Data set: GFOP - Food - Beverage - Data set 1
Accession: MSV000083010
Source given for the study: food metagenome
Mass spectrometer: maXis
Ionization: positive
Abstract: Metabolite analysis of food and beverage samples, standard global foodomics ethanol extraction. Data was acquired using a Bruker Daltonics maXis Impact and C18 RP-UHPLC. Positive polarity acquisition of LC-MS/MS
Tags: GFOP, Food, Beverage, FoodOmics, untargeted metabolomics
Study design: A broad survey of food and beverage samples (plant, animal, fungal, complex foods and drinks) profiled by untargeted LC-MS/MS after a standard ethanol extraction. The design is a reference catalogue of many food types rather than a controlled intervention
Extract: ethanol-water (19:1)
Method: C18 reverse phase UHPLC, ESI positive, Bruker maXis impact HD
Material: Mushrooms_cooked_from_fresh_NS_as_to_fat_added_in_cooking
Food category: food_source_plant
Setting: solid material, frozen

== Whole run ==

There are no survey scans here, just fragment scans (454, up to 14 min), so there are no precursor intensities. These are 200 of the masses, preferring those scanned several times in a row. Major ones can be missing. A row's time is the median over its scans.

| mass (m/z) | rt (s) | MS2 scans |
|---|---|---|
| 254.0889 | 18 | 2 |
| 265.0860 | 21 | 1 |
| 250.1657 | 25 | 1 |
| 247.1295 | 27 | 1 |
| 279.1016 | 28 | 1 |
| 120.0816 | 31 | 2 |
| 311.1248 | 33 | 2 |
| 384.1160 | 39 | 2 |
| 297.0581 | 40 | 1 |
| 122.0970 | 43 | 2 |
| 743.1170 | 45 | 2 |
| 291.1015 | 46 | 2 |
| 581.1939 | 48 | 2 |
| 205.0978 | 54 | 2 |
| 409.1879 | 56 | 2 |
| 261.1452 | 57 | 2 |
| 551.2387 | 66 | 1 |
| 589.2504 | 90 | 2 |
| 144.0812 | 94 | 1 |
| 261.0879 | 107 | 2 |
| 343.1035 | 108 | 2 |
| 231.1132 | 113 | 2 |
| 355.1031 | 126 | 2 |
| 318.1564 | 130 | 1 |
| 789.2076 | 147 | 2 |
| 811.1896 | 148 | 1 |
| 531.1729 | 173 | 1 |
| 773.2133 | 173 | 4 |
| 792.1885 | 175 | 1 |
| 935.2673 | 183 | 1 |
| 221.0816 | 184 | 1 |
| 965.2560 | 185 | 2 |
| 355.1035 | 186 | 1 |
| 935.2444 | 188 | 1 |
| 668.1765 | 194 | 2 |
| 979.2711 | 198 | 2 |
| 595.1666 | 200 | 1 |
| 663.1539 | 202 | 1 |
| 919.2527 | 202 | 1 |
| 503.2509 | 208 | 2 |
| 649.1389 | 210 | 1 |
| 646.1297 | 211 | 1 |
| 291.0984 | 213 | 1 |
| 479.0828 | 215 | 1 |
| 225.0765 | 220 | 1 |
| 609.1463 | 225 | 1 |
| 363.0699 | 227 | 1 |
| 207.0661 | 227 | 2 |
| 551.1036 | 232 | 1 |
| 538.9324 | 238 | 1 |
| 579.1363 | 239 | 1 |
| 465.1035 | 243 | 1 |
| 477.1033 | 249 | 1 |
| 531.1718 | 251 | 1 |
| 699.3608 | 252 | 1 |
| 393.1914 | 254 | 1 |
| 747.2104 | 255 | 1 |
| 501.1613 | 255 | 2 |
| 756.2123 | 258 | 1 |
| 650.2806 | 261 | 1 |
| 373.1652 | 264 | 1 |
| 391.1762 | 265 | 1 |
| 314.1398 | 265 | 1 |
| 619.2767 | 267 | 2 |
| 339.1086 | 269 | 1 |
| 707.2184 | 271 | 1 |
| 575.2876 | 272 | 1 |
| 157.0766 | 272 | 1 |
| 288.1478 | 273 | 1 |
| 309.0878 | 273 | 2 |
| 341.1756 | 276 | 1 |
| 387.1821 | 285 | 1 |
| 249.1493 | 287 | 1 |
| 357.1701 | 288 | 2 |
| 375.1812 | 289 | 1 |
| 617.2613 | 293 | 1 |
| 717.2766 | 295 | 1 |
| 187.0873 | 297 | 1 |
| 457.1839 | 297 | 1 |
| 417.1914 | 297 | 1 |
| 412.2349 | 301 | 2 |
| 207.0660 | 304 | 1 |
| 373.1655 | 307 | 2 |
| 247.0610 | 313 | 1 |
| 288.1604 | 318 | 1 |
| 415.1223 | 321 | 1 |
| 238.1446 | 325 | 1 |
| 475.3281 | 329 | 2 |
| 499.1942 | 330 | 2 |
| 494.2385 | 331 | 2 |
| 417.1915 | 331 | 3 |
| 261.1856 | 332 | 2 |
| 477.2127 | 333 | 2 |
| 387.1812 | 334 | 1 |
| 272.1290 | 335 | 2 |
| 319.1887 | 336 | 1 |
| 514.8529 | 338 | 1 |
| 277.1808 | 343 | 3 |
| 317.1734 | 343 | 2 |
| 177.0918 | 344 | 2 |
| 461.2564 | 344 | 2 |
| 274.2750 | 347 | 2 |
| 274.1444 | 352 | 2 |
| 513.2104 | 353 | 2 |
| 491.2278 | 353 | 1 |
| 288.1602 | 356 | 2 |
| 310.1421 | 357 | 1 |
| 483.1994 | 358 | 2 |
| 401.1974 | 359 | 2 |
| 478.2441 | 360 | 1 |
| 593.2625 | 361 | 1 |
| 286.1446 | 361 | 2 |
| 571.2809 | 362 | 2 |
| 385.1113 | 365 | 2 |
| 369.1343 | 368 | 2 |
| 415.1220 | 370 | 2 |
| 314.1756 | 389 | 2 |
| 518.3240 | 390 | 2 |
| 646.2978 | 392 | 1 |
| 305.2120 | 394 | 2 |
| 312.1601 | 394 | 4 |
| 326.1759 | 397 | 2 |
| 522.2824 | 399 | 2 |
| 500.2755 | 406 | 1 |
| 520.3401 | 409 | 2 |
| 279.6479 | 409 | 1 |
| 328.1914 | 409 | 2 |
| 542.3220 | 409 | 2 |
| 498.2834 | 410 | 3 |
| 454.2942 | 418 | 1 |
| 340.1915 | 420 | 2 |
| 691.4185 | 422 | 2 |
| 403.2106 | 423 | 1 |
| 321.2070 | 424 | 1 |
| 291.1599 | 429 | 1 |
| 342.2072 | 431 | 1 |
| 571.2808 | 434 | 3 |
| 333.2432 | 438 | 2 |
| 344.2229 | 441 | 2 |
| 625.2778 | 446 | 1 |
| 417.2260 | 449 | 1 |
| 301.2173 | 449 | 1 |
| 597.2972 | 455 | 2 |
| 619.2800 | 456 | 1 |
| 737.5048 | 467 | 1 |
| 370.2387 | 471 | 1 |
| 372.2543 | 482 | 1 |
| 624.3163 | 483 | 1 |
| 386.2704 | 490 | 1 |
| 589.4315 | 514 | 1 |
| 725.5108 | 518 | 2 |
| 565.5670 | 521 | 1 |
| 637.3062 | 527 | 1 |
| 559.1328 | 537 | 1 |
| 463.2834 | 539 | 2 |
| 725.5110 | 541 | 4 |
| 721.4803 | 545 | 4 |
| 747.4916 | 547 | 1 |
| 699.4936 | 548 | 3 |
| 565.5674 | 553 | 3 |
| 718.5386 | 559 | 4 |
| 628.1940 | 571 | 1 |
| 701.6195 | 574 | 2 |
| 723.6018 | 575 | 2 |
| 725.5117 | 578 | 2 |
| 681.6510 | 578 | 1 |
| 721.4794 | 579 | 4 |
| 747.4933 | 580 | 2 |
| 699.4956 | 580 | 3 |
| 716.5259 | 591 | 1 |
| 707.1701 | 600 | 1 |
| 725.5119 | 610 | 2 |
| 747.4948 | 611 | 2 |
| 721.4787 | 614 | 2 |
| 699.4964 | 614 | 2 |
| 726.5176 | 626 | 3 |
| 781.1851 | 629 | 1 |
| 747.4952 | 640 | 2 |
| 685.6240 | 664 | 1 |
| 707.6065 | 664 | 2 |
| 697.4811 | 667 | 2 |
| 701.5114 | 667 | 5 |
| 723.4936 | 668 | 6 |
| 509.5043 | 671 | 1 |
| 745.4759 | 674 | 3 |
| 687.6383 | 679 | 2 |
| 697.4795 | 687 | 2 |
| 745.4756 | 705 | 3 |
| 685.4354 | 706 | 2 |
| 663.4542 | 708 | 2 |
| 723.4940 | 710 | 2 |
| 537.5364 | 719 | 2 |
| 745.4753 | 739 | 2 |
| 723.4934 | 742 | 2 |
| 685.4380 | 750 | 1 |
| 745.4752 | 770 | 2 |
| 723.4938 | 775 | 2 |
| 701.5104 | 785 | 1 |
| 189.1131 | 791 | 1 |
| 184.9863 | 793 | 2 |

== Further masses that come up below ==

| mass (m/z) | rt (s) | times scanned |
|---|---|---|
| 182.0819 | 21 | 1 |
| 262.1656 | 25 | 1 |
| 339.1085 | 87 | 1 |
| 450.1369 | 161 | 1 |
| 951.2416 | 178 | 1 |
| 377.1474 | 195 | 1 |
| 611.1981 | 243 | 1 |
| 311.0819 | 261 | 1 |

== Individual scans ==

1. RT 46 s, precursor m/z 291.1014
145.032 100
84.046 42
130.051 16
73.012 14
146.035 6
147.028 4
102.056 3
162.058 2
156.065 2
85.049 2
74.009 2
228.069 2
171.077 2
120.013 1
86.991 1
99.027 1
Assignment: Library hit: Glutamyl-S-allylcysteine; C11H18N2O5S; [M+H]+; C=CCSCC(NC(=O)CCC(N)C(=O)O)C(=O)O.
Peak assignments: 228.069 C10H14NO3S+ | 162.058 C6H12NO2S+ (*NC(CSCC=C)C(=O)O) | 145.032 C6H9O2S+ (*C(CSCC=C)C(=O)O) | 130.051 C5H8NO3+ (*C(=O)CCC(N)C(=O)O) | 99.027 C5H7S+

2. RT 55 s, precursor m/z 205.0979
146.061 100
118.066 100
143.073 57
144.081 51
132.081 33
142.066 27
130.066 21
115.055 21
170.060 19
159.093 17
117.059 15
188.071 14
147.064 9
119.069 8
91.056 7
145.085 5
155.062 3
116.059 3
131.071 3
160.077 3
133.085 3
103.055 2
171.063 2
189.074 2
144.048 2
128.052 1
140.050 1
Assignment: C11H12N2O2, seen as [M+H]+. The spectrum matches Tryptophan, NC(Cc1c[nH]c2ccccc12)C(=O)O (MSI level 2). No standard was run, so an isomer is possible.
Peak assignments: 188.071 C11H10NO2+ | 170.060 C11H8NO+ | 159.093 C10H11N2+ tryptophan immonium | 146.061 C9H8NO+ | 144.081 C10H10N+ | 143.073 C10H9N+• | 142.066 C10H8N+ | 132.081 C9H10N+ (*Cc1c[nH]c2ccccc12) | 130.066 C9H8N+ indolylmethyl (quinolinium) | 118.066 C8H8N+ (*c1c[nH]c2ccccc12) | 115.055 C9H7+

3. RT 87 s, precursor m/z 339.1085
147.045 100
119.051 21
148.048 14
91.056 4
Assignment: Tentatively O=C(C=Cc1ccc(O)cc1)OC1CC(O)(C(=O)O)CC(O)C1O or a related isomer (C16H18O8, [M+H]+). A better scan would help confirm this. Estimated probability 0.56.
Structure candidates for C16H18O8 [M+H]+, most likely first: O=C(C=Cc1ccc(O)cc1)OC1CC(O)(C(=O)O)CC(O)C1O 0.29 | 4-P-Coumaroylquinic acid, O=C(C=Cc1ccc(O)cc1)OC1C(O)CC(O)(C(=O)O)CC1O 0.09 | O=C(C=Cc1ccc(O)cc1)OC(=O)C1(O)CC(O)C(O)C(O)C1 0.03 | not listed 0.59
Peak assignments: 147.045 C9H7O2+ | 119.051 C8H7O+

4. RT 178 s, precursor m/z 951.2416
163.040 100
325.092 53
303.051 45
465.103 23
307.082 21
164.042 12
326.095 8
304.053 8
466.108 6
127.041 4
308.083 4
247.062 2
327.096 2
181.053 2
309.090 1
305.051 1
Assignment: Tentatively O=C(C=Cc1ccc(O)c(O)c1)OCC1OC(OC2C(Oc3c(-c4ccc(O)c(O)c4)oc4cc(OC5OC(CO)C(O)C(O)C5O)cc(O)c4c3=O)OC(CO)C(O)C2O)C(O)C(O)C1O or a related isomer (C42H46O25, [M+H]+). Estimated probability 0.53. Class: Flavonoids.
Structure candidates for C42H46O25 [M+H]+, most likely first: O=C(C=Cc1ccc(O)c(O)c1)OCC1OC(OC2C(Oc3c(-c4ccc(O)c(O)c4)oc4cc(OC5OC(CO)C(O)C(O)C5O)cc(O)c4c3=O)OC(CO)C(O)C2O)C(O)C(O)C1O 0.17 | Quercetin 3-(2-caffeoylsophoroside) 7-glucoside, O=C(C=Cc1ccc(O)c(O)c1)OC1C(OC2C(Oc3c(-c4ccc(O)c(O)c4)oc4cc(OC5OC(CO)C(O)C(O)C5O)cc(O)c4c3=O)OC(CO)C(O)C2O)OC(CO)C(O)C1O 0.08 | O=C(C=Cc1ccc(O)c(O)c1)OCC1OC(Oc2c(-c3ccc(O)c(O)c3)oc3cc(OC4OC(CO)C(O)C(O)C4O)cc(O)c3c2=O)C(OC2OC(CO)C(O)C(O)C2O)C(O)C1O (in silico) 0.04 | not listed 0.71
Peak assignments: 465.103 C21H21O12+ | 325.092 C15H17O8+ | 307.082 C15H15O7+ | 303.051 C15H11O7+ | 163.040 C9H7O3+

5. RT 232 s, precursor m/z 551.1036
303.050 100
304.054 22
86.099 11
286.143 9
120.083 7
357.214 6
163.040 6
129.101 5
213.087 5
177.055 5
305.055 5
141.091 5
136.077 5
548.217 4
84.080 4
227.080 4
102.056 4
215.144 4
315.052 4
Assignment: Likely Quercetin 3-O-malonylglucoside, O=C(O)CC(=O)OCC1OC(Oc2c(-c3ccc(O)c(O)c3)oc3cc(O)cc(O)c3c2=O)C(O)C(O)C1O or a close isomer (C24H22O15, [M+H]+). Estimated probability 0.84. Class: Flavonoids.
Peak assignments: 303.050 C15H11O7+ | 177.055 C10H9O3+ | 163.040 C9H7O3+ | 141.091 C8H13O2+

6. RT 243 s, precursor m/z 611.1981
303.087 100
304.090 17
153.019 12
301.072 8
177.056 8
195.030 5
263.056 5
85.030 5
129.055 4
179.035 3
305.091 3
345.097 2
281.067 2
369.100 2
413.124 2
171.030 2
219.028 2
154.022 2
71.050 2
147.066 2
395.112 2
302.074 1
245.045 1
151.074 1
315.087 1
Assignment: Tentatively Hesperidin, COc1ccc(C2CC(=O)c3c(O)cc(OC4OC(COC5OC(C)C(O)C(O)C5O)C(O)C(O)C4O)cc3O2)cc1O or a related isomer (C28H34O15, [M+H]+). Estimated probability 0.52. Class: Flavonoids.
Peak assignments: 303.087 C16H15O6+ | 301.072 C16H13O6+ | 263.056 C13H11O6+ | 195.030 C9H7O5+ | 177.056 C10H9O3+ | 153.019 C7H5O4+

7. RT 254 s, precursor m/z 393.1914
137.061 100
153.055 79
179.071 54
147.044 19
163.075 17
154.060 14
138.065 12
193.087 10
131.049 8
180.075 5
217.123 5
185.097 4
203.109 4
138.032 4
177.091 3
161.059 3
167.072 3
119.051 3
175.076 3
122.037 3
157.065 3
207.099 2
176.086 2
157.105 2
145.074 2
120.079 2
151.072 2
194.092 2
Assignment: [M+H]+ of C21H28O7; best candidate, uncertain: COc1cc(CCC(O)CC(O)CCc2cc(O)c(O)c(OC)c2)ccc1O. Estimated probability 0.56.
Structure candidates for C21H28O7 [M+H]+, most likely first: COc1cc(CCC(O)CC(O)CCc2cc(O)c(O)c(OC)c2)ccc1O 0.56 | COc1ccc(CCC(O)CC(O)CCc2cc(O)c(O)c(OC)c2)cc1O 0.06 | not listed 0.38
Peak assignments: 217.123 C14H17O2+ | 193.087 C11H13O3+ | 185.097 C13H13O+ | 179.071 C10H11O3+ | 163.075 C10H11O2+ | 153.055 C8H9O3+ | 147.044 C9H7O2+ | 137.061 C8H9O2+ | 131.049 C9H7O+

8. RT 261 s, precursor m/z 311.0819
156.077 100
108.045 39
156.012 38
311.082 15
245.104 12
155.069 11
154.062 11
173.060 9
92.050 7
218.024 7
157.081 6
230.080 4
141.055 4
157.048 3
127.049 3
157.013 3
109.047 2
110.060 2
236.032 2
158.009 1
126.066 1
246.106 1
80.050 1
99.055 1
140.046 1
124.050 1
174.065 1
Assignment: [M+H]+ of C12H14N4O4S, probably Sulfadimethoxine, COc1cc(NS(=O)(=O)c2ccc(N)cc2)nc(OC)n1. Estimated probability 0.79. Class: Benzene and substituted derivatives.
Structure candidates for C12H14N4O4S [M+H]+, most likely first: Sulfadimethoxine, COc1cc(NS(=O)(=O)c2ccc(N)cc2)nc(OC)n1 0.79 | sulphamoprine, COc1cc(OC)nc(NS(=O)(=O)c2ccc(N)cc2)n1 0.09 | Sulfadoxine, COc1ncnc(NS(=O)(=O)c2ccc(N)cc2)c1OC 0.05 | not listed 0.07
Peak assignments: 311.082 C12H15N4O4S+ (precursor) | 245.104 C12H13N4O2+ | 218.024 C6H8N3O4S+ (*S(=O)(=O)Nc1cc(OC)nc(OC)n1) | 156.077 C6H10N3O2+ (*Nc1cc(OC)nc(OC)n1) | 156.012 C6H6NO2S+ (*S(=O)(=O)c1ccc(N)cc1) | 155.069 C6H9N3O2+• | 154.062 C6H8N3O2+ (*Nc1cc(OC)nc(OC)n1) | 141.055 C7H9O3+ | 108.045 C6H6NO+ | 92.050 C6H6N+ (*c1ccc(N)cc1)

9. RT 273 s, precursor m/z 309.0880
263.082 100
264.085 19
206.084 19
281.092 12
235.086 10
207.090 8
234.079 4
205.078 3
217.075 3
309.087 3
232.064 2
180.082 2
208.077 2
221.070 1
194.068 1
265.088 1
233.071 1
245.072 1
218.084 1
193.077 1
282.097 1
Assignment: [M+H]+ of C17H12N2O4, probably Flazin, O=C(O)c1cc2c([nH]c3ccccc32)c(-c2ccc(CO)o2)n1. Estimated probability 0.81.
Structure candidates for C17H12N2O4 [M+H]+, most likely first: Flazin, O=C(O)c1cc2c([nH]c3ccccc32)c(-c2ccc(CO)o2)n1 0.81 | not listed 0.19
Peak assignments: 309.087 C17H13N2O4+ (precursor) | 281.092 C16H13N2O3+ | 263.082 C16H11N2O2+ | 206.084 C14H10N2+•

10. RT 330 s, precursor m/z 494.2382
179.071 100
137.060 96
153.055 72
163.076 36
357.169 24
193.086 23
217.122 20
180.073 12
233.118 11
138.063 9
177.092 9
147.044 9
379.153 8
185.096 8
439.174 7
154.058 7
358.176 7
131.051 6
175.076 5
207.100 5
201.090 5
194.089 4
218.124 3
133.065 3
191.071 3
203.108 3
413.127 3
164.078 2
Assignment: Tentatively COc1cc(CCC(CC(CCc2cc(O)c(O)c(OC)c2)OC(C)=O)OC(C)=O)ccc1O or a related isomer (C25H32O9, [M+NH4]+). Estimated probability 0.52. Class: Diarylheptanoids.
Structure candidates for C25H32O9 [M+NH4]+, most likely first: COc1cc(CCC(CC(CCc2cc(O)c(O)c(OC)c2)OC(C)=O)OC(C)=O)ccc1O 0.39 | not listed 0.61
Peak assignments: 233.118 C14H17O3+ | 217.122 C14H17O2+ | 193.086 C11H13O3+ | 179.071 C10H11O3+ | 177.092 C11H13O2+ | 175.076 C11H11O2+ | 163.076 C10H11O2+ | 153.055 C8H9O3+ | 147.044 C9H7O2+ | 137.060 C8H9O2+

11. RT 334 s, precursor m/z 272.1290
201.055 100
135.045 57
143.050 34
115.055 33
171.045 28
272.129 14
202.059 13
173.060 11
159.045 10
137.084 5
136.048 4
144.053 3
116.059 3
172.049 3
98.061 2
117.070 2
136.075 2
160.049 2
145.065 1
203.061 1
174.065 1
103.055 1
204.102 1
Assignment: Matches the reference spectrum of Piperyline. Formula C16H17NO3, ion [M+H]+, structure O=C(C=CC=Cc1ccc2c(c1)OCO2)N1CCCC1. Class: Organoheterocyclic compounds / Benzodioxoles.
Peak assignments: 272.129 C16H18NO3+ (precursor) | 201.055 C12H9O3+ (*C(=O)C=CC=Cc1ccc2c(c1)OCO2) | 173.060 C11H9O2+ (*C=CC=Cc1ccc2c(c1)OCO2) | 171.045 C11H7O2+ | 159.045 C10H7O2+ | 145.065 C10H9O+ | 143.050 C10H7O+ | 136.075 C8H10NO+ | 135.045 C8H7O2+ | 117.070 C9H9+ | 115.055 C9H7+ | 103.055 C8H7+ | 98.061 C5H8NO+ (*C(=O)N1CCCC1)

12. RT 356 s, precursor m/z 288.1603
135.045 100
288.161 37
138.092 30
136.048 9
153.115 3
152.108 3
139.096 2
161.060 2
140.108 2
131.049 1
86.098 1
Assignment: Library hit: Piperanine; C17H21NO3; [M+H]+; O=C(C=CCCc1ccc2c(c1)OCO2)N1CCCCC1. (Organoheterocyclic compounds > Benzodioxoles).
Peak assignments: 288.161 C17H22NO3+ (precursor) | 161.060 C10H9O2+ | 152.108 C9H14NO+ (*CC=CC(=O)N1CCCCC1) | 140.108 C8H14NO+ (*C=CC(=O)N1CCCCC1) | 138.092 C8H12NO+ (*C=CC(=O)N1CCCCC1) | 135.045 C8H7O2+ methylenedioxybenzyl or methoxybenzoyl | 131.049 C9H7O+

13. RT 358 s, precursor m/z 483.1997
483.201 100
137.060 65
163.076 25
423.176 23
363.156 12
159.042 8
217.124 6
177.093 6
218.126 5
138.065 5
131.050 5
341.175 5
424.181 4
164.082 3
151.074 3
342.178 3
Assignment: [M+Na]+ of C25H32O8; best candidate, uncertain: Diacetoxy-1,7-bis-(4-hydroxy-3-methoxy-phenyl)heptane, COc1cc(CCC(CC(CCc2ccc(O)c(OC)c2)OC(C)=O)OC(C)=O)ccc1O. Estimated probability 0.68.
Structure candidates for C25H32O8 [M+Na]+, most likely first: Diacetoxy-1,7-bis-(4-hydroxy-3-methoxy-phenyl)heptane, COc1cc(CCC(CC(CCc2ccc(O)c(OC)c2)OC(C)=O)OC(C)=O)ccc1O 0.68 | not listed 0.32
Peak assignments: 483.201 C25H32NaO8+ (precursor) | 217.124 C14H17O2+ | 177.093 C11H13O2+ | 163.076 C10H11O2+ | 159.042 C8H8NaO2+ | 151.074 C7H12NaO2+ | 137.060 C8H9O2+ | 131.050 C9H7O+

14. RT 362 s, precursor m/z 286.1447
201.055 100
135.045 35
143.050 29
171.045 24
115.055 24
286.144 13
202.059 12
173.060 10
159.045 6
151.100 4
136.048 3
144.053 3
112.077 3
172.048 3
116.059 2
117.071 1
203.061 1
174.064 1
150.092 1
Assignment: C17H19NO3, seen as [M+H]+. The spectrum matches Piperine, O=C(C=CC=Cc1ccc2c(c1)OCO2)N1CCCCC1 (MSI level 2). Isomers are not excluded.
Peak assignments: 286.144 C17H20NO3+ (precursor) | 201.055 C12H9O3+ (*C(=O)C=CC=Cc1ccc2c(c1)OCO2) | 173.060 C11H9O2+ (*C=CC=Cc1ccc2c(c1)OCO2) | 171.045 C11H7O2+ | 159.045 C10H7O2+ | 150.092 C9H12NO+ | 143.050 C10H7O+ | 135.045 C8H7O2+ | 117.071 C9H9+ | 115.055 C9H7+ | 112.077 C6H10NO+ (*C(=O)N1CCCCC1)

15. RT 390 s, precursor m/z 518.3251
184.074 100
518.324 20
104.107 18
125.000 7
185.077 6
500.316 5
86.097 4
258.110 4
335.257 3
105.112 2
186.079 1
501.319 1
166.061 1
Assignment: [M+H]+ of LPC 18:3, C26H48NO7P (rule-based lipid annotation). Double-bond position and branching are not determined.
Peak assignments: 518.324 C26H49NO7P+ (precursor) | 500.316 C26H47NO6P+ | 184.074 C5H15NO4P+ | 125.000 C2H6O4P+ | 104.107 C5H14NO+

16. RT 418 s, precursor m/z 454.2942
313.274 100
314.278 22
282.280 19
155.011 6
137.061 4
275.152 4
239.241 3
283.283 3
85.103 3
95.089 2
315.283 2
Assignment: Lipid: LPE 16:0 (C21H44NO7P, [M+H]+).
Peak assignments: 313.274 C19H37O3+ | 282.280 C18H36NO+ | 155.011 C3H8O5P+

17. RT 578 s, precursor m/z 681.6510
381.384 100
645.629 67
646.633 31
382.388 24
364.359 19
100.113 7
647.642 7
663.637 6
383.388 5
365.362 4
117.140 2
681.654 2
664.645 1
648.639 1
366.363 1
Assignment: Tentatively CCCCCCC(O)CCCCCCCCCCC(=O)NCCCCCCNC(=O)CCCCCCCCCCC(O)CCCCCC or a related isomer (C42H84N2O4, [M+H]+). Estimated probability 0.51. Class: Fatty Acyls.
Peak assignments: 681.654 C42H85N2O4+ (precursor) | 645.629 C42H81N2O2+ | 381.384 C24H49N2O+ | 364.359 C24H46NO+ | 100.113 C6H14N+

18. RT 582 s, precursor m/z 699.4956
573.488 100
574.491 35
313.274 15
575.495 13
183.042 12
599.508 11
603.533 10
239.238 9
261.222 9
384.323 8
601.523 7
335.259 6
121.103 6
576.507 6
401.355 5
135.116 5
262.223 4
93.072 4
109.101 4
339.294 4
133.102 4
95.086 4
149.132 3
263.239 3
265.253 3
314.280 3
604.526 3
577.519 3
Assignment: Tentatively CCC=CCC=CCC=CCCCCCCCC(=O)OC(COC(=O)CCCCCCCCCCCCCCC)COP(=O)(O)OCC or a related isomer (C39H71O8P, [M+H]+). Estimated probability 0.66. Class: Glycerophospholipids.
Peak assignments: 601.523 C39H69O4+ | 599.508 C39H67O4+ | 573.488 C37H65O4+ | 335.259 C21H35O3+ | 313.274 C19H37O3+ | 261.222 C18H29O+ | 239.238 C16H31O+ | 183.042 C5H12O5P+ | 121.103 C9H13+

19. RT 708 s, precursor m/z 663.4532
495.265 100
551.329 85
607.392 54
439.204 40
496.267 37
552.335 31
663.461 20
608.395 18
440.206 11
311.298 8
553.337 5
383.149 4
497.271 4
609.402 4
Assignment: Tris(2,4-di-tert-butylphenyl)phosphate, C42H63O4P, [M+H]+, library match (level 2). SMILES CC(C)(C)c1ccc(OP(=O)(Oc2ccc(C(C)(C)C)cc2C(C)(C)C)Oc2ccc(C(C)(C)C)cc2C(C)(C)C)c(C(C)(C)C)c1 Isomers are not excluded.
Peak assignments: 663.461 C42H64O4P+ (precursor) | 607.392 C38H56O4P+ | 551.329 C34H48O4P+ | 439.204 C26H32O4P+

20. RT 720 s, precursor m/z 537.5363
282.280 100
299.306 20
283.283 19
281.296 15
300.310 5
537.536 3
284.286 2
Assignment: Tentatively N-[2-(hexadecanoylamino)ethyl]hexadecanamide, CCCCCCCCCCCCCCCC(=O)NCCNC(=O)CCCCCCCCCCCCCCC or a related isomer (C34H68N2O2, [M+H]+). Estimated probability 0.68. Class: Fatty Acyls.
Peak assignments: 537.536 C34H69N2O2+ (precursor) | 299.306 C18H39N2O+ | 282.280 C18H36NO+ | 281.296 C18H37N2+

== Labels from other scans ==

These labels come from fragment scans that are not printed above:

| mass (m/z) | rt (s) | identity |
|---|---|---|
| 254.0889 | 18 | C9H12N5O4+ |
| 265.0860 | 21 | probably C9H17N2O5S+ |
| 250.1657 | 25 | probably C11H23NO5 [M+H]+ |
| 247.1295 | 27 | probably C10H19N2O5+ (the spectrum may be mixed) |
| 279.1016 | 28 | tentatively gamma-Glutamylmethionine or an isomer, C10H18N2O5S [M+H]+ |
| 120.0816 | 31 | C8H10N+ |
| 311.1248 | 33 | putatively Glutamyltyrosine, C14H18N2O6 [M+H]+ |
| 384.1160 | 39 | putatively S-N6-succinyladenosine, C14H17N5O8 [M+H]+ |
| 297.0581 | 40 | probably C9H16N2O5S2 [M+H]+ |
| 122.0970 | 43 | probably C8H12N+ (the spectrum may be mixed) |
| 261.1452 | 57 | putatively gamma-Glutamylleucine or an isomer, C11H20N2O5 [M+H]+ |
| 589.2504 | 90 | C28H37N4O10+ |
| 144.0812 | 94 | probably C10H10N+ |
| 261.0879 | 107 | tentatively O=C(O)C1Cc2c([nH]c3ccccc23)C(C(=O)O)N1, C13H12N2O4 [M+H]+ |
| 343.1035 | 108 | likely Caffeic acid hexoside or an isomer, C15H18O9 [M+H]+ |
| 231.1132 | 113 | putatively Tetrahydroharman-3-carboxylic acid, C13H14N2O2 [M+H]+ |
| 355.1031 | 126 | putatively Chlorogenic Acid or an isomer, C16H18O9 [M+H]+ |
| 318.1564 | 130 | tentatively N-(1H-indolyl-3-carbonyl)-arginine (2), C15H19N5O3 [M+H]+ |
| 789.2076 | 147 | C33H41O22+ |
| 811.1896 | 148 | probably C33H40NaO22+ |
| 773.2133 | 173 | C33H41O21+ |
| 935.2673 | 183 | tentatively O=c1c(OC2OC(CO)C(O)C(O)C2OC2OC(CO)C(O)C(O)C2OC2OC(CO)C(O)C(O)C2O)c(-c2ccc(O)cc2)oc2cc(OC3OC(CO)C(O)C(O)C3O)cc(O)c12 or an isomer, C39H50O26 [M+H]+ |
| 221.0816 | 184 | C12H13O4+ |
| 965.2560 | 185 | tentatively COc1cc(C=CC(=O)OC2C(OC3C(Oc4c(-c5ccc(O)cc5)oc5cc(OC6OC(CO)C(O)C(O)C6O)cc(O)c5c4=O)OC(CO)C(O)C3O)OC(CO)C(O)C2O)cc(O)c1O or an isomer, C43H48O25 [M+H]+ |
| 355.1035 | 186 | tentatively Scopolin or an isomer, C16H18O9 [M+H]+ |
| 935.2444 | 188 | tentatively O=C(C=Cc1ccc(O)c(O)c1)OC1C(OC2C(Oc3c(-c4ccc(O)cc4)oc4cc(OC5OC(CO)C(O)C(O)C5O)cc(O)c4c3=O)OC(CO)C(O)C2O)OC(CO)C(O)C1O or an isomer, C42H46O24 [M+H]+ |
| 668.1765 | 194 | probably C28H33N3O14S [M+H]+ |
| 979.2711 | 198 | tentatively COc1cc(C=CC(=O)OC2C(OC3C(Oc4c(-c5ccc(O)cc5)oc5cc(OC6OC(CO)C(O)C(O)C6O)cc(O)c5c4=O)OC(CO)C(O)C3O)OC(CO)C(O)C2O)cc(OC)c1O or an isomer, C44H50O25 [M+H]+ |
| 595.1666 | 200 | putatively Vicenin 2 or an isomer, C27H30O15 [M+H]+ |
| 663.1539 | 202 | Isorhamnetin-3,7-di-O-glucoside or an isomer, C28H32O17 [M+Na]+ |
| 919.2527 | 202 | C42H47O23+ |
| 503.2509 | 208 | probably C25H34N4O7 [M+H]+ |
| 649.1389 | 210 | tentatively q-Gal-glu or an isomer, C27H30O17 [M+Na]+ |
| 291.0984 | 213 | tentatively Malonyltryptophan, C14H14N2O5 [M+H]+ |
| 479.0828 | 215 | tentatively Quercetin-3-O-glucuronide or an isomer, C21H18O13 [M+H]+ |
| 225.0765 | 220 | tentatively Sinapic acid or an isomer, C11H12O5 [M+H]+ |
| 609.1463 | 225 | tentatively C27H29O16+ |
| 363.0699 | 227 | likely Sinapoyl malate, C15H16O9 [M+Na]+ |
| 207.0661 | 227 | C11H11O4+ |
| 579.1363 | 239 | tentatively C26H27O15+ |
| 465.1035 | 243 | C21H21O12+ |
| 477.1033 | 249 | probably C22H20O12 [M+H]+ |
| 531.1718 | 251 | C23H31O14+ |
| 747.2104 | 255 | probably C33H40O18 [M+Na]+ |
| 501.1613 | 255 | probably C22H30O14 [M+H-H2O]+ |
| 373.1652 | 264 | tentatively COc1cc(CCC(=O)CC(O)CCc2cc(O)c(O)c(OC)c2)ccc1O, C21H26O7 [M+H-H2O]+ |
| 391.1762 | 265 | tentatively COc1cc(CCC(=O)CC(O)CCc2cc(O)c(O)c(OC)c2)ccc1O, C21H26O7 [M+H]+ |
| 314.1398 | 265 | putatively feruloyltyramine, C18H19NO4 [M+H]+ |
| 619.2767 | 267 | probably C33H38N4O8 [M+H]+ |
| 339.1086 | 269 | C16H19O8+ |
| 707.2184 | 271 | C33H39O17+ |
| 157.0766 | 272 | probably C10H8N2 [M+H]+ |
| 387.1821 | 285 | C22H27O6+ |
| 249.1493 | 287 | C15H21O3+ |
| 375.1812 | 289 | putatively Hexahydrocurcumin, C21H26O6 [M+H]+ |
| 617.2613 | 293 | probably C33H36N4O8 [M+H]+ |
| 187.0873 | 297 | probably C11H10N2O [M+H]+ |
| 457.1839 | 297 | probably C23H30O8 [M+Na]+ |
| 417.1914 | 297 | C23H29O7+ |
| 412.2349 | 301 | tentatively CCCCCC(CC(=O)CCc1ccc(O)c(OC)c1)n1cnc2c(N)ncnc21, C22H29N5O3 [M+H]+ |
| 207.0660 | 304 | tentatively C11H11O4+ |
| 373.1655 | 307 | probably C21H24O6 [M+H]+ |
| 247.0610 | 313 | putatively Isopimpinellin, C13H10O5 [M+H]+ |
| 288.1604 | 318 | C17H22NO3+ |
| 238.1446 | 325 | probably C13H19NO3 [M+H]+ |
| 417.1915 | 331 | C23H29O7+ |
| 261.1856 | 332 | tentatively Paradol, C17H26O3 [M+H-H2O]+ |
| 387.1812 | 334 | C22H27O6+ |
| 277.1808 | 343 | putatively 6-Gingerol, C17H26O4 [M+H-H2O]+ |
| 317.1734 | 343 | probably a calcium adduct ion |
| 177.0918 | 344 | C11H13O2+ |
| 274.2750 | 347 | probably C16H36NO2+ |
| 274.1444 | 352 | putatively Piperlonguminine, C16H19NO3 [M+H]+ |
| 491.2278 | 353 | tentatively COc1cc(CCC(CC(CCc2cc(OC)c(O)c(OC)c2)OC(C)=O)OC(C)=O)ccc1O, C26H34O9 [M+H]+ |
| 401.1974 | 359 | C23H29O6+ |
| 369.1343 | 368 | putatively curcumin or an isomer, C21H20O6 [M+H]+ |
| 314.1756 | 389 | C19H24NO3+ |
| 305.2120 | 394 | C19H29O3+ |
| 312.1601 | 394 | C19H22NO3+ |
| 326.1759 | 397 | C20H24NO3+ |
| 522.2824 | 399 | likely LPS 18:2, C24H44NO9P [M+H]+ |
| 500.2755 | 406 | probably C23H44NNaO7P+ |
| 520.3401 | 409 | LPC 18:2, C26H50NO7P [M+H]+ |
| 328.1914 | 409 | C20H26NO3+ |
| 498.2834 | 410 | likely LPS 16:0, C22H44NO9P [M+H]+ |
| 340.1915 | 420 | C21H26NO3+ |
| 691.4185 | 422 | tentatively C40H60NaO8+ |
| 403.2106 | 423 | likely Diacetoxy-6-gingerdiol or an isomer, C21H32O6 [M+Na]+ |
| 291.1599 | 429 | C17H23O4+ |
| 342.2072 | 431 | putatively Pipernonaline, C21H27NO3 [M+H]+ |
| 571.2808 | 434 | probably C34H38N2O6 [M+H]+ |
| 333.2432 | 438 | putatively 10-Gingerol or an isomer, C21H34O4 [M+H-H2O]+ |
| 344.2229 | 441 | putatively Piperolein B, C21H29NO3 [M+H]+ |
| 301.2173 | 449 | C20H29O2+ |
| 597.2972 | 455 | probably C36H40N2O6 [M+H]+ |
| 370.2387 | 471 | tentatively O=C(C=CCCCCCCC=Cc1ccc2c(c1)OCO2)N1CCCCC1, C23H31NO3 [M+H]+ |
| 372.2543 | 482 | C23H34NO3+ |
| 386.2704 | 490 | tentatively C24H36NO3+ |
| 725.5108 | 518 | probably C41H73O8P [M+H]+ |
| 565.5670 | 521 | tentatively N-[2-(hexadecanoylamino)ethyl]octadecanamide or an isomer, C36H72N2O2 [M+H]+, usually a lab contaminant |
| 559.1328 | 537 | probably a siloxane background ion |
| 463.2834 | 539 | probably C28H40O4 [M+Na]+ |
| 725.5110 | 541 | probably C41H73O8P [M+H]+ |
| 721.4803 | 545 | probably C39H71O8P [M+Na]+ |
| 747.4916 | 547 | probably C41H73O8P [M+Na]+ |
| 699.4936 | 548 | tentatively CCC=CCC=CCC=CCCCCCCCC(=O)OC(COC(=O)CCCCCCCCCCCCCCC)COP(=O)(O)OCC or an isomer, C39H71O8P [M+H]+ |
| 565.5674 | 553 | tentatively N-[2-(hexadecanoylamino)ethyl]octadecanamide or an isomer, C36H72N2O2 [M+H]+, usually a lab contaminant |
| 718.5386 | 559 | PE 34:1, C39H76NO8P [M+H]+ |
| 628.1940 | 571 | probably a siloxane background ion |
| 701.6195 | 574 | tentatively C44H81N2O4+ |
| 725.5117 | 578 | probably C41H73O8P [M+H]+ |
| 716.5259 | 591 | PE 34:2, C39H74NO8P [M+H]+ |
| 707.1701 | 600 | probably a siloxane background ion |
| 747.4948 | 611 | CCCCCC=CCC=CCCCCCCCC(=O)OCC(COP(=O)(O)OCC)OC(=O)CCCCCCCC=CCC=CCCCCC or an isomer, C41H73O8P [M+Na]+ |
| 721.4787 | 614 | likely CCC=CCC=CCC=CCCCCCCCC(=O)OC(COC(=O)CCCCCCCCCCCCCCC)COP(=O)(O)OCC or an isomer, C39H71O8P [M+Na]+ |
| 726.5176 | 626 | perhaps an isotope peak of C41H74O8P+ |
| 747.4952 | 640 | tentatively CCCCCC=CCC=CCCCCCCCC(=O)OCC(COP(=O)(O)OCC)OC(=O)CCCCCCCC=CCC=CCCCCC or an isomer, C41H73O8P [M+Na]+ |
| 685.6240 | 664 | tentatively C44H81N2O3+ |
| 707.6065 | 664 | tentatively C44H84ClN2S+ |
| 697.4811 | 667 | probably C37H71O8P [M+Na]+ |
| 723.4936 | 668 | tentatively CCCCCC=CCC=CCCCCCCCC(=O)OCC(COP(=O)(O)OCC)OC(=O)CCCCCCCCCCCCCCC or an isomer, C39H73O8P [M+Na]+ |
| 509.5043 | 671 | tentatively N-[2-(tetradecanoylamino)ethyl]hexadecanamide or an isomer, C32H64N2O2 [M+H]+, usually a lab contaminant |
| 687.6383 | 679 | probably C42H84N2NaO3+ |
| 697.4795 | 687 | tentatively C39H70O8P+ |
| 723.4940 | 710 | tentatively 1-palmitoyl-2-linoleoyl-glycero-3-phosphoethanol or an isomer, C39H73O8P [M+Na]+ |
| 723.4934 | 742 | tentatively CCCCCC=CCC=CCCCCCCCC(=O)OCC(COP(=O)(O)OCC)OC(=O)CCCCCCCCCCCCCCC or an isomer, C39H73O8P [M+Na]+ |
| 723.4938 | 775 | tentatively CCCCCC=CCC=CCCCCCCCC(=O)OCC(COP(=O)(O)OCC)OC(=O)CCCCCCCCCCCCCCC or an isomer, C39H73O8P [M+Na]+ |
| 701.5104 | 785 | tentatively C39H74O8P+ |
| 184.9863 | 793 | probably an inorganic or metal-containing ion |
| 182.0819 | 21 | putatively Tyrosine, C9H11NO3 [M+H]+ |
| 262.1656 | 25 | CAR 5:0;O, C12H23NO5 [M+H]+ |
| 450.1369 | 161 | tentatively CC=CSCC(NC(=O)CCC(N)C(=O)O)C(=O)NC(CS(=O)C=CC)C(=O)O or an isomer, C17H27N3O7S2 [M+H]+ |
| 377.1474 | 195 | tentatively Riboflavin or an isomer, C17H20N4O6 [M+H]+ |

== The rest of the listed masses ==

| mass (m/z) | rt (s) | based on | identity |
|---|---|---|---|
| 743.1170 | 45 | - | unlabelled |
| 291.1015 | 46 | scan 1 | putatively Glutamyl-S-allylcysteine, C11H18N2O5S [M+H]+ |
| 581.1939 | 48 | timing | probably [2M+H]+ of the molecule that gives 291.1015 (putatively Glutamyl-S-allylcysteine) |
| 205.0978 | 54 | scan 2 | putatively Tryptophan, C11H12N2O2 [M+H]+ |
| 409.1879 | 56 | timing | probably [2M+H]+ of the molecule that gives 205.0978 (putatively Tryptophan) |
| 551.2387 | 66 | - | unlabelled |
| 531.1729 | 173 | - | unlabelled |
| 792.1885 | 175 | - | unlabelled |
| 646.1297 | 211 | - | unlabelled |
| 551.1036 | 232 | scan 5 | likely Quercetin 3-O-malonylglucoside or an isomer, C24H22O15 [M+H]+ |
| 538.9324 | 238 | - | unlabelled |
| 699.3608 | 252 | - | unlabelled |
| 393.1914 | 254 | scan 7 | tentatively COc1cc(CCC(O)CC(O)CCc2cc(O)c(O)c(OC)c2)ccc1O, C21H28O7 [M+H]+ |
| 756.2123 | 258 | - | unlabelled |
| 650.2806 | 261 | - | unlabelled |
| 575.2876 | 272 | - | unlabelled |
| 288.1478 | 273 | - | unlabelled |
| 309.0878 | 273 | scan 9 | likely Flazin, C17H12N2O4 [M+H]+ |
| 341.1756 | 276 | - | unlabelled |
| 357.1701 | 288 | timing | probably [M+H-H2O]+ of the molecule that gives 375.1812 (putatively Hexahydrocurcumin) |
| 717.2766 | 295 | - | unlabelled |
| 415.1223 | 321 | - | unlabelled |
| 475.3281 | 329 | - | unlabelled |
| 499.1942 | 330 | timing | probably [M+Na]+ of the molecule that gives 494.2385 (C25H32O9) |
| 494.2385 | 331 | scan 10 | tentatively COc1cc(CCC(CC(CCc2cc(O)c(O)c(OC)c2)OC(C)=O)OC(C)=O)ccc1O or an isomer, C25H32O9 [M+NH4]+ |
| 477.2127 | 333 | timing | probably [M+H]+ of the molecule that gives 494.2385 (C25H32O9) |
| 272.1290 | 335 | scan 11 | putatively Piperyline, C16H17NO3 [M+H]+ |
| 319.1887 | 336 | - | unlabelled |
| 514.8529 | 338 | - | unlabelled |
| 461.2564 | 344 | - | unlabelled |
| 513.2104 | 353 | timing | probably [M+Na]+ of the molecule that gives 491.2278 (C26H34O9) |
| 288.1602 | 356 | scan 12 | putatively Piperanine, C17H21NO3 [M+H]+ |
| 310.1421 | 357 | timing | probably [M+Na]+ of the molecule that gives 288.1602 (putatively Piperanine) |
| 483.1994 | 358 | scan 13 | tentatively Diacetoxy-1,7-bis-(4-hydroxy-3-methoxy-phenyl)heptane, C25H32O8 [M+Na]+ |
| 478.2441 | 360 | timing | probably [M+NH4]+ of the molecule that gives 483.1994 (C25H32O8) |
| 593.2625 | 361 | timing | probably [2M+Na]+ of the molecule that gives 286.1446 (putatively Piperine) |
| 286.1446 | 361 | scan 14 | putatively Piperine, C17H19NO3 [M+H]+ |
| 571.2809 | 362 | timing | probably [2M+H]+ of the molecule that gives 286.1446 (putatively Piperine) |
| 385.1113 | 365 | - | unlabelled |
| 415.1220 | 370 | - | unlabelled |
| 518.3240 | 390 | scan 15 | LPC 18:3, C26H48NO7P [M+H]+ |
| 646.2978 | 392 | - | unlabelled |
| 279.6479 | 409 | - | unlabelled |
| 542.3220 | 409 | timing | probably [M+Na]+ of the molecule that gives 520.3401 (LPC 18:2) |
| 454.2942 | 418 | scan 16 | LPE 16:0, C21H44NO7P [M+H]+ |
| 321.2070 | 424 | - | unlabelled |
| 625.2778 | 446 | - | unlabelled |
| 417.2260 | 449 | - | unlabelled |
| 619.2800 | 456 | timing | probably [M+Na]+ of the molecule that gives 597.2972 (C36H40N2O6) |
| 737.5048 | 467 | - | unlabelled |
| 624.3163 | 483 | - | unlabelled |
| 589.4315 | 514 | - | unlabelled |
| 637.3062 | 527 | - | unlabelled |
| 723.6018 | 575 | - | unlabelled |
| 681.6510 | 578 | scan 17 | tentatively CCCCCCC(O)CCCCCCCCCCC(=O)NCCCCCCNC(=O)CCCCCCCCCCC(O)CCCCCC or an isomer, C42H84N2O4 [M+H]+, usually a lab contaminant |
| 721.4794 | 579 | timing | probably [M+Na]+ of the molecule that gives 699.4956 (C39H71O8P) |
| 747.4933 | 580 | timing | probably [M+Na]+ of the molecule that gives 725.5117 (C41H73O8P) |
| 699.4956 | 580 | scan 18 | tentatively CCC=CCC=CCC=CCCCCCCCC(=O)OC(COC(=O)CCCCCCCCCCCCCCC)COP(=O)(O)OCC or an isomer, C39H71O8P [M+H]+ |
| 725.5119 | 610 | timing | probably [M+H]+ of the molecule that gives 747.4948 (C41H73O8P) |
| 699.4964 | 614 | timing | probably [M+H]+ of the molecule that gives 721.4787 (C39H71O8P) |
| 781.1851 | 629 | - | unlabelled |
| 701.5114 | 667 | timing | probably [M+H]+ of the molecule that gives 723.4936 (C39H73O8P) |
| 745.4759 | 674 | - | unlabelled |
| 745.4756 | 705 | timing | probably [M+2Na-H]+ of the molecule that gives 723.4940 (C39H73O8P) |
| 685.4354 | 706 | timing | probably [M+Na]+ of the molecule that gives 663.4542 (putatively Tris(2,4-di-tert-butylphenyl)phosphate), usually a lab contaminant |
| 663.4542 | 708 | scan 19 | putatively Tris(2,4-di-tert-butylphenyl)phosphate, C42H63O4P [M+H]+, usually a lab contaminant |
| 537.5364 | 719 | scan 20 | tentatively N-[2-(hexadecanoylamino)ethyl]hexadecanamide or an isomer, C34H68N2O2 [M+H]+, usually a lab contaminant |
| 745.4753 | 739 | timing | probably [M+2Na-H]+ of the molecule that gives 723.4934 (C39H73O8P) |
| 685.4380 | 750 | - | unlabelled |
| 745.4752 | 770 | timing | probably [M+2Na-H]+ of the molecule that gives 723.4938 (C39H73O8P) |
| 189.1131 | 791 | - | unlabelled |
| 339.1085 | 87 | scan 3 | tentatively O=C(C=Cc1ccc(O)cc1)OC1CC(O)(C(=O)O)CC(O)C1O or an isomer, C16H18O8 [M+H]+ |
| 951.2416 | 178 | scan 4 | tentatively O=C(C=Cc1ccc(O)c(O)c1)OCC1OC(OC2C(Oc3c(-c4ccc(O)c(O)c4)oc4cc(OC5OC(CO)C(O)C(O)C5O)cc(O)c4c3=O)OC(CO)C(O)C2O)C(O)C(O)C1O or an isomer, C42H46O25 [M+H]+ |
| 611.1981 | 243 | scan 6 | tentatively Hesperidin or an isomer, C28H34O15 [M+H]+ |
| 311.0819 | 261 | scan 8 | likely Sulfadimethoxine, C12H14N4O4S [M+H]+, often an added standard |

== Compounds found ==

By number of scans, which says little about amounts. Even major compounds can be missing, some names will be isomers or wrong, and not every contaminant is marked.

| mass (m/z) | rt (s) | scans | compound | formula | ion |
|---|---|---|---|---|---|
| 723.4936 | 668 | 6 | tentatively CCCCCC=CCC=CCCCCCCCC(=O)OCC(COP(=O)(O)OCC)OC(=O)CCCCCCCCCCCCCCC or an isomer | C39H73O8P | [M+Na]+ |
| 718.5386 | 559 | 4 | PE 34:1 | C39H76NO8P | [M+H]+ |
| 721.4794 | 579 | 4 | tentatively CCC=CCC=CCC=CCCCCCCCC(=O)OC(COC(=O)CCCCCCCCCCCCCCC)COP(=O)(O)OCC or an isomer | C39H71O8P | probably [M+Na]+ |
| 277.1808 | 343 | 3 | putatively 6-Gingerol | C17H26O4 | [M+H-H2O]+ |
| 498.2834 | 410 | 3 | likely LPS 16:0 | C22H44NO9P | [M+H]+ |
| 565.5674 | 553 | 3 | tentatively N-[2-(hexadecanoylamino)ethyl]octadecanamide or an isomer, usually a lab contaminant | C36H72N2O2 | [M+H]+ |
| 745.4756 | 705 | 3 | tentatively 1-palmitoyl-2-linoleoyl-glycero-3-phosphoethanol or an isomer | C39H73O8P | probably [M+2Na-H]+ |
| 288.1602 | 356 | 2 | putatively Piperanine | C17H21NO3 | [M+H]+ |
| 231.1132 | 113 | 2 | putatively Tetrahydroharman-3-carboxylic acid | C13H14N2O2 | [M+H]+ |
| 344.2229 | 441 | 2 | putatively Piperolein B | C21H29NO3 | [M+H]+ |
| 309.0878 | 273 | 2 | likely Flazin | C17H12N2O4 | [M+H]+ |
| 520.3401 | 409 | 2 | LPC 18:2 | C26H50NO7P | [M+H]+ |
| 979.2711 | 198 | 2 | tentatively COc1cc(C=CC(=O)OC2C(OC3C(Oc4c(-c5ccc(O)cc5)oc5cc(OC6OC(CO)C(O)C(O)C6O)cc(O)c5c4=O)OC(CO)C(O)C3O)OC(CO)C(O)C2O)cc(OC)c1O or an isomer | C44H50O25 | [M+H]+ |
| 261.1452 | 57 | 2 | putatively gamma-Glutamylleucine or an isomer | C11H20N2O5 | [M+H]+ |
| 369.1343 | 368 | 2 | putatively curcumin or an isomer | C21H20O6 | [M+H]+ |
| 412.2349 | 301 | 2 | tentatively CCCCCC(CC(=O)CCc1ccc(O)c(OC)c1)n1cnc2c(N)ncnc21 | C22H29N5O3 | [M+H]+ |
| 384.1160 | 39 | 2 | putatively S-N6-succinyladenosine | C14H17N5O8 | [M+H]+ |
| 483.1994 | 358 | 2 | tentatively Diacetoxy-1,7-bis-(4-hydroxy-3-methoxy-phenyl)heptane | C25H32O8 | [M+Na]+ |
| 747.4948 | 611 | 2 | CCCCCC=CCC=CCCCCCCCC(=O)OCC(COP(=O)(O)OCC)OC(=O)CCCCCCCC=CCC=CCCCCC or an isomer | C41H73O8P | [M+Na]+ |
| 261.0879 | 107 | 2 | tentatively O=C(O)C1Cc2c([nH]c3ccccc23)C(C(=O)O)N1 | C13H12N2O4 | [M+H]+ |
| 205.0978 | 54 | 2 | putatively Tryptophan | C11H12N2O2 | [M+H]+ |
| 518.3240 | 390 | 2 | LPC 18:3 | C26H48NO7P | [M+H]+ |
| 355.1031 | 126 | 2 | putatively Chlorogenic Acid or an isomer | C16H18O9 | [M+H]+ |
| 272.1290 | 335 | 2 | putatively Piperyline | C16H17NO3 | [M+H]+ |
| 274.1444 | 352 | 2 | putatively Piperlonguminine | C16H19NO3 | [M+H]+ |
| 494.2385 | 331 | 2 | tentatively COc1cc(CCC(CC(CCc2cc(O)c(O)c(OC)c2)OC(C)=O)OC(C)=O)ccc1O or an isomer | C25H32O9 | [M+NH4]+ |
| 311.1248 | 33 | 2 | putatively Glutamyltyrosine | C14H18N2O6 | [M+H]+ |
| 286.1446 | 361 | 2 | putatively Piperine | C17H19NO3 | [M+H]+ |
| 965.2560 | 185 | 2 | tentatively COc1cc(C=CC(=O)OC2C(OC3C(Oc4c(-c5ccc(O)cc5)oc5cc(OC6OC(CO)C(O)C(O)C6O)cc(O)c5c4=O)OC(CO)C(O)C3O)OC(CO)C(O)C2O)cc(O)c1O or an isomer | C43H48O25 | [M+H]+ |
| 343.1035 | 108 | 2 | likely Caffeic acid hexoside or an isomer | C15H18O9 | [M+H]+ |
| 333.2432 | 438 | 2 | putatively 10-Gingerol or an isomer | C21H34O4 | [M+H-H2O]+ |
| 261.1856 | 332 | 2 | tentatively Paradol | C17H26O3 | [M+H-H2O]+ |
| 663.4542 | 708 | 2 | putatively Tris(2,4-di-tert-butylphenyl)phosphate, usually a lab contaminant | C42H63O4P | [M+H]+ |
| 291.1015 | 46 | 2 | putatively Glutamyl-S-allylcysteine | C11H18N2O5S | [M+H]+ |
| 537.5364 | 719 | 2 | tentatively N-[2-(hexadecanoylamino)ethyl]hexadecanamide or an isomer, usually a lab contaminant | C34H68N2O2 | [M+H]+ |
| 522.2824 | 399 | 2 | likely LPS 18:2 | C24H44NO9P | [M+H]+ |
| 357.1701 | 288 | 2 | putatively Hexahydrocurcumin | C21H26O6 | probably [M+H-H2O]+ |
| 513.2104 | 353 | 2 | tentatively COc1cc(CCC(CC(CCc2cc(OC)c(O)c(OC)c2)OC(C)=O)OC(C)=O)ccc1O | C26H34O9 | probably [M+Na]+ |
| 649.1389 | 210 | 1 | tentatively q-Gal-glu or an isomer | C27H30O17 | [M+Na]+ |
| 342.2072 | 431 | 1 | putatively Pipernonaline | C21H27NO3 | [M+H]+ |
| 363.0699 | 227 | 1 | likely Sinapoyl malate | C15H16O9 | [M+Na]+ |
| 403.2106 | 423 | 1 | likely Diacetoxy-6-gingerdiol or an isomer | C21H32O6 | [M+Na]+ |
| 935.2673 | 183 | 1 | tentatively O=c1c(OC2OC(CO)C(O)C(O)C2OC2OC(CO)C(O)C(O)C2OC2OC(CO)C(O)C(O)C2O)c(-c2ccc(O)cc2)oc2cc(OC3OC(CO)C(O)C(O)C3O)cc(O)c12 or an isomer | C39H50O26 | [M+H]+ |
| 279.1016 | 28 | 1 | tentatively gamma-Glutamylmethionine or an isomer | C10H18N2O5S | [M+H]+ |
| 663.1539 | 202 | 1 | Isorhamnetin-3,7-di-O-glucoside or an isomer | C28H32O17 | [M+Na]+ |
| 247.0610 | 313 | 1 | putatively Isopimpinellin | C13H10O5 | [M+H]+ |
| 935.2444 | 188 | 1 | tentatively O=C(C=Cc1ccc(O)c(O)c1)OC1C(OC2C(Oc3c(-c4ccc(O)cc4)oc4cc(OC5OC(CO)C(O)C(O)C5O)cc(O)c4c3=O)OC(CO)C(O)C2O)OC(CO)C(O)C1O or an isomer | C42H46O24 | [M+H]+ |
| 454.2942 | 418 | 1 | LPE 16:0 | C21H44NO7P | [M+H]+ |
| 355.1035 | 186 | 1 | tentatively Scopolin or an isomer | C16H18O9 | [M+H]+ |
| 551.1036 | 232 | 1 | likely Quercetin 3-O-malonylglucoside or an isomer | C24H22O15 | [M+H]+ |
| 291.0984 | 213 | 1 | tentatively Malonyltryptophan | C14H14N2O5 | [M+H]+ |
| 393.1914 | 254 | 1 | tentatively COc1cc(CCC(O)CC(O)CCc2cc(O)c(O)c(OC)c2)ccc1O | C21H28O7 | [M+H]+ |
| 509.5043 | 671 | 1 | tentatively N-[2-(tetradecanoylamino)ethyl]hexadecanamide or an isomer, usually a lab contaminant | C32H64N2O2 | [M+H]+ |
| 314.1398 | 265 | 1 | putatively feruloyltyramine | C18H19NO4 | [M+H]+ |
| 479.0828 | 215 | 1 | tentatively Quercetin-3-O-glucuronide or an isomer | C21H18O13 | [M+H]+ |
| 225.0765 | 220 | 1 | tentatively Sinapic acid or an isomer | C11H12O5 | [M+H]+ |
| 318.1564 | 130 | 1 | tentatively N-(1H-indolyl-3-carbonyl)-arginine (2) | C15H19N5O3 | [M+H]+ |
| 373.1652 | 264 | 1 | tentatively COc1cc(CCC(=O)CC(O)CCc2cc(O)c(O)c(OC)c2)ccc1O | C21H26O7 | [M+H-H2O]+ |
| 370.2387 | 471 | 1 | tentatively O=C(C=CCCCCCCC=Cc1ccc2c(c1)OCO2)N1CCCCC1 | C23H31NO3 | [M+H]+ |
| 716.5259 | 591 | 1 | PE 34:2 | C39H74NO8P | [M+H]+ |
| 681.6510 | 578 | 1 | tentatively CCCCCCC(O)CCCCCCCCCCC(=O)NCCCCCCNC(=O)CCCCCCCCCCC(O)CCCCCC or an isomer, usually a lab contaminant | C42H84N2O4 | [M+H]+ |
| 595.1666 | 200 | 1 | putatively Vicenin 2 or an isomer | C27H30O15 | [M+H]+ |
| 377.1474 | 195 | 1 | tentatively Riboflavin or an isomer | C17H20N4O6 | [M+H]+ |
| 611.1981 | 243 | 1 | tentatively Hesperidin or an isomer | C28H34O15 | [M+H]+ |
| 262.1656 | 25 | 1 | CAR 5:0;O | C12H23NO5 | [M+H]+ |
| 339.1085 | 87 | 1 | tentatively O=C(C=Cc1ccc(O)cc1)OC1CC(O)(C(=O)O)CC(O)C1O or an isomer | C16H18O8 | [M+H]+ |
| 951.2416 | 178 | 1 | tentatively O=C(C=Cc1ccc(O)c(O)c1)OCC1OC(OC2C(Oc3c(-c4ccc(O)c(O)c4)oc4cc(OC5OC(CO)C(O)C(O)C5O)cc(O)c4c3=O)OC(CO)C(O)C2O)C(O)C(O)C1O or an isomer | C42H46O25 | [M+H]+ |
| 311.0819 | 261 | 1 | likely Sulfadimethoxine, often an added standard | C12H14N4O4S | [M+H]+ |
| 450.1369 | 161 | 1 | tentatively CC=CSCC(NC(=O)CCC(N)C(=O)O)C(=O)NC(CS(=O)C=CC)C(=O)O or an isomer | C17H27N3O7S2 | [M+H]+ |
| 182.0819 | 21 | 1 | putatively Tyrosine | C9H11NO3 | [M+H]+ |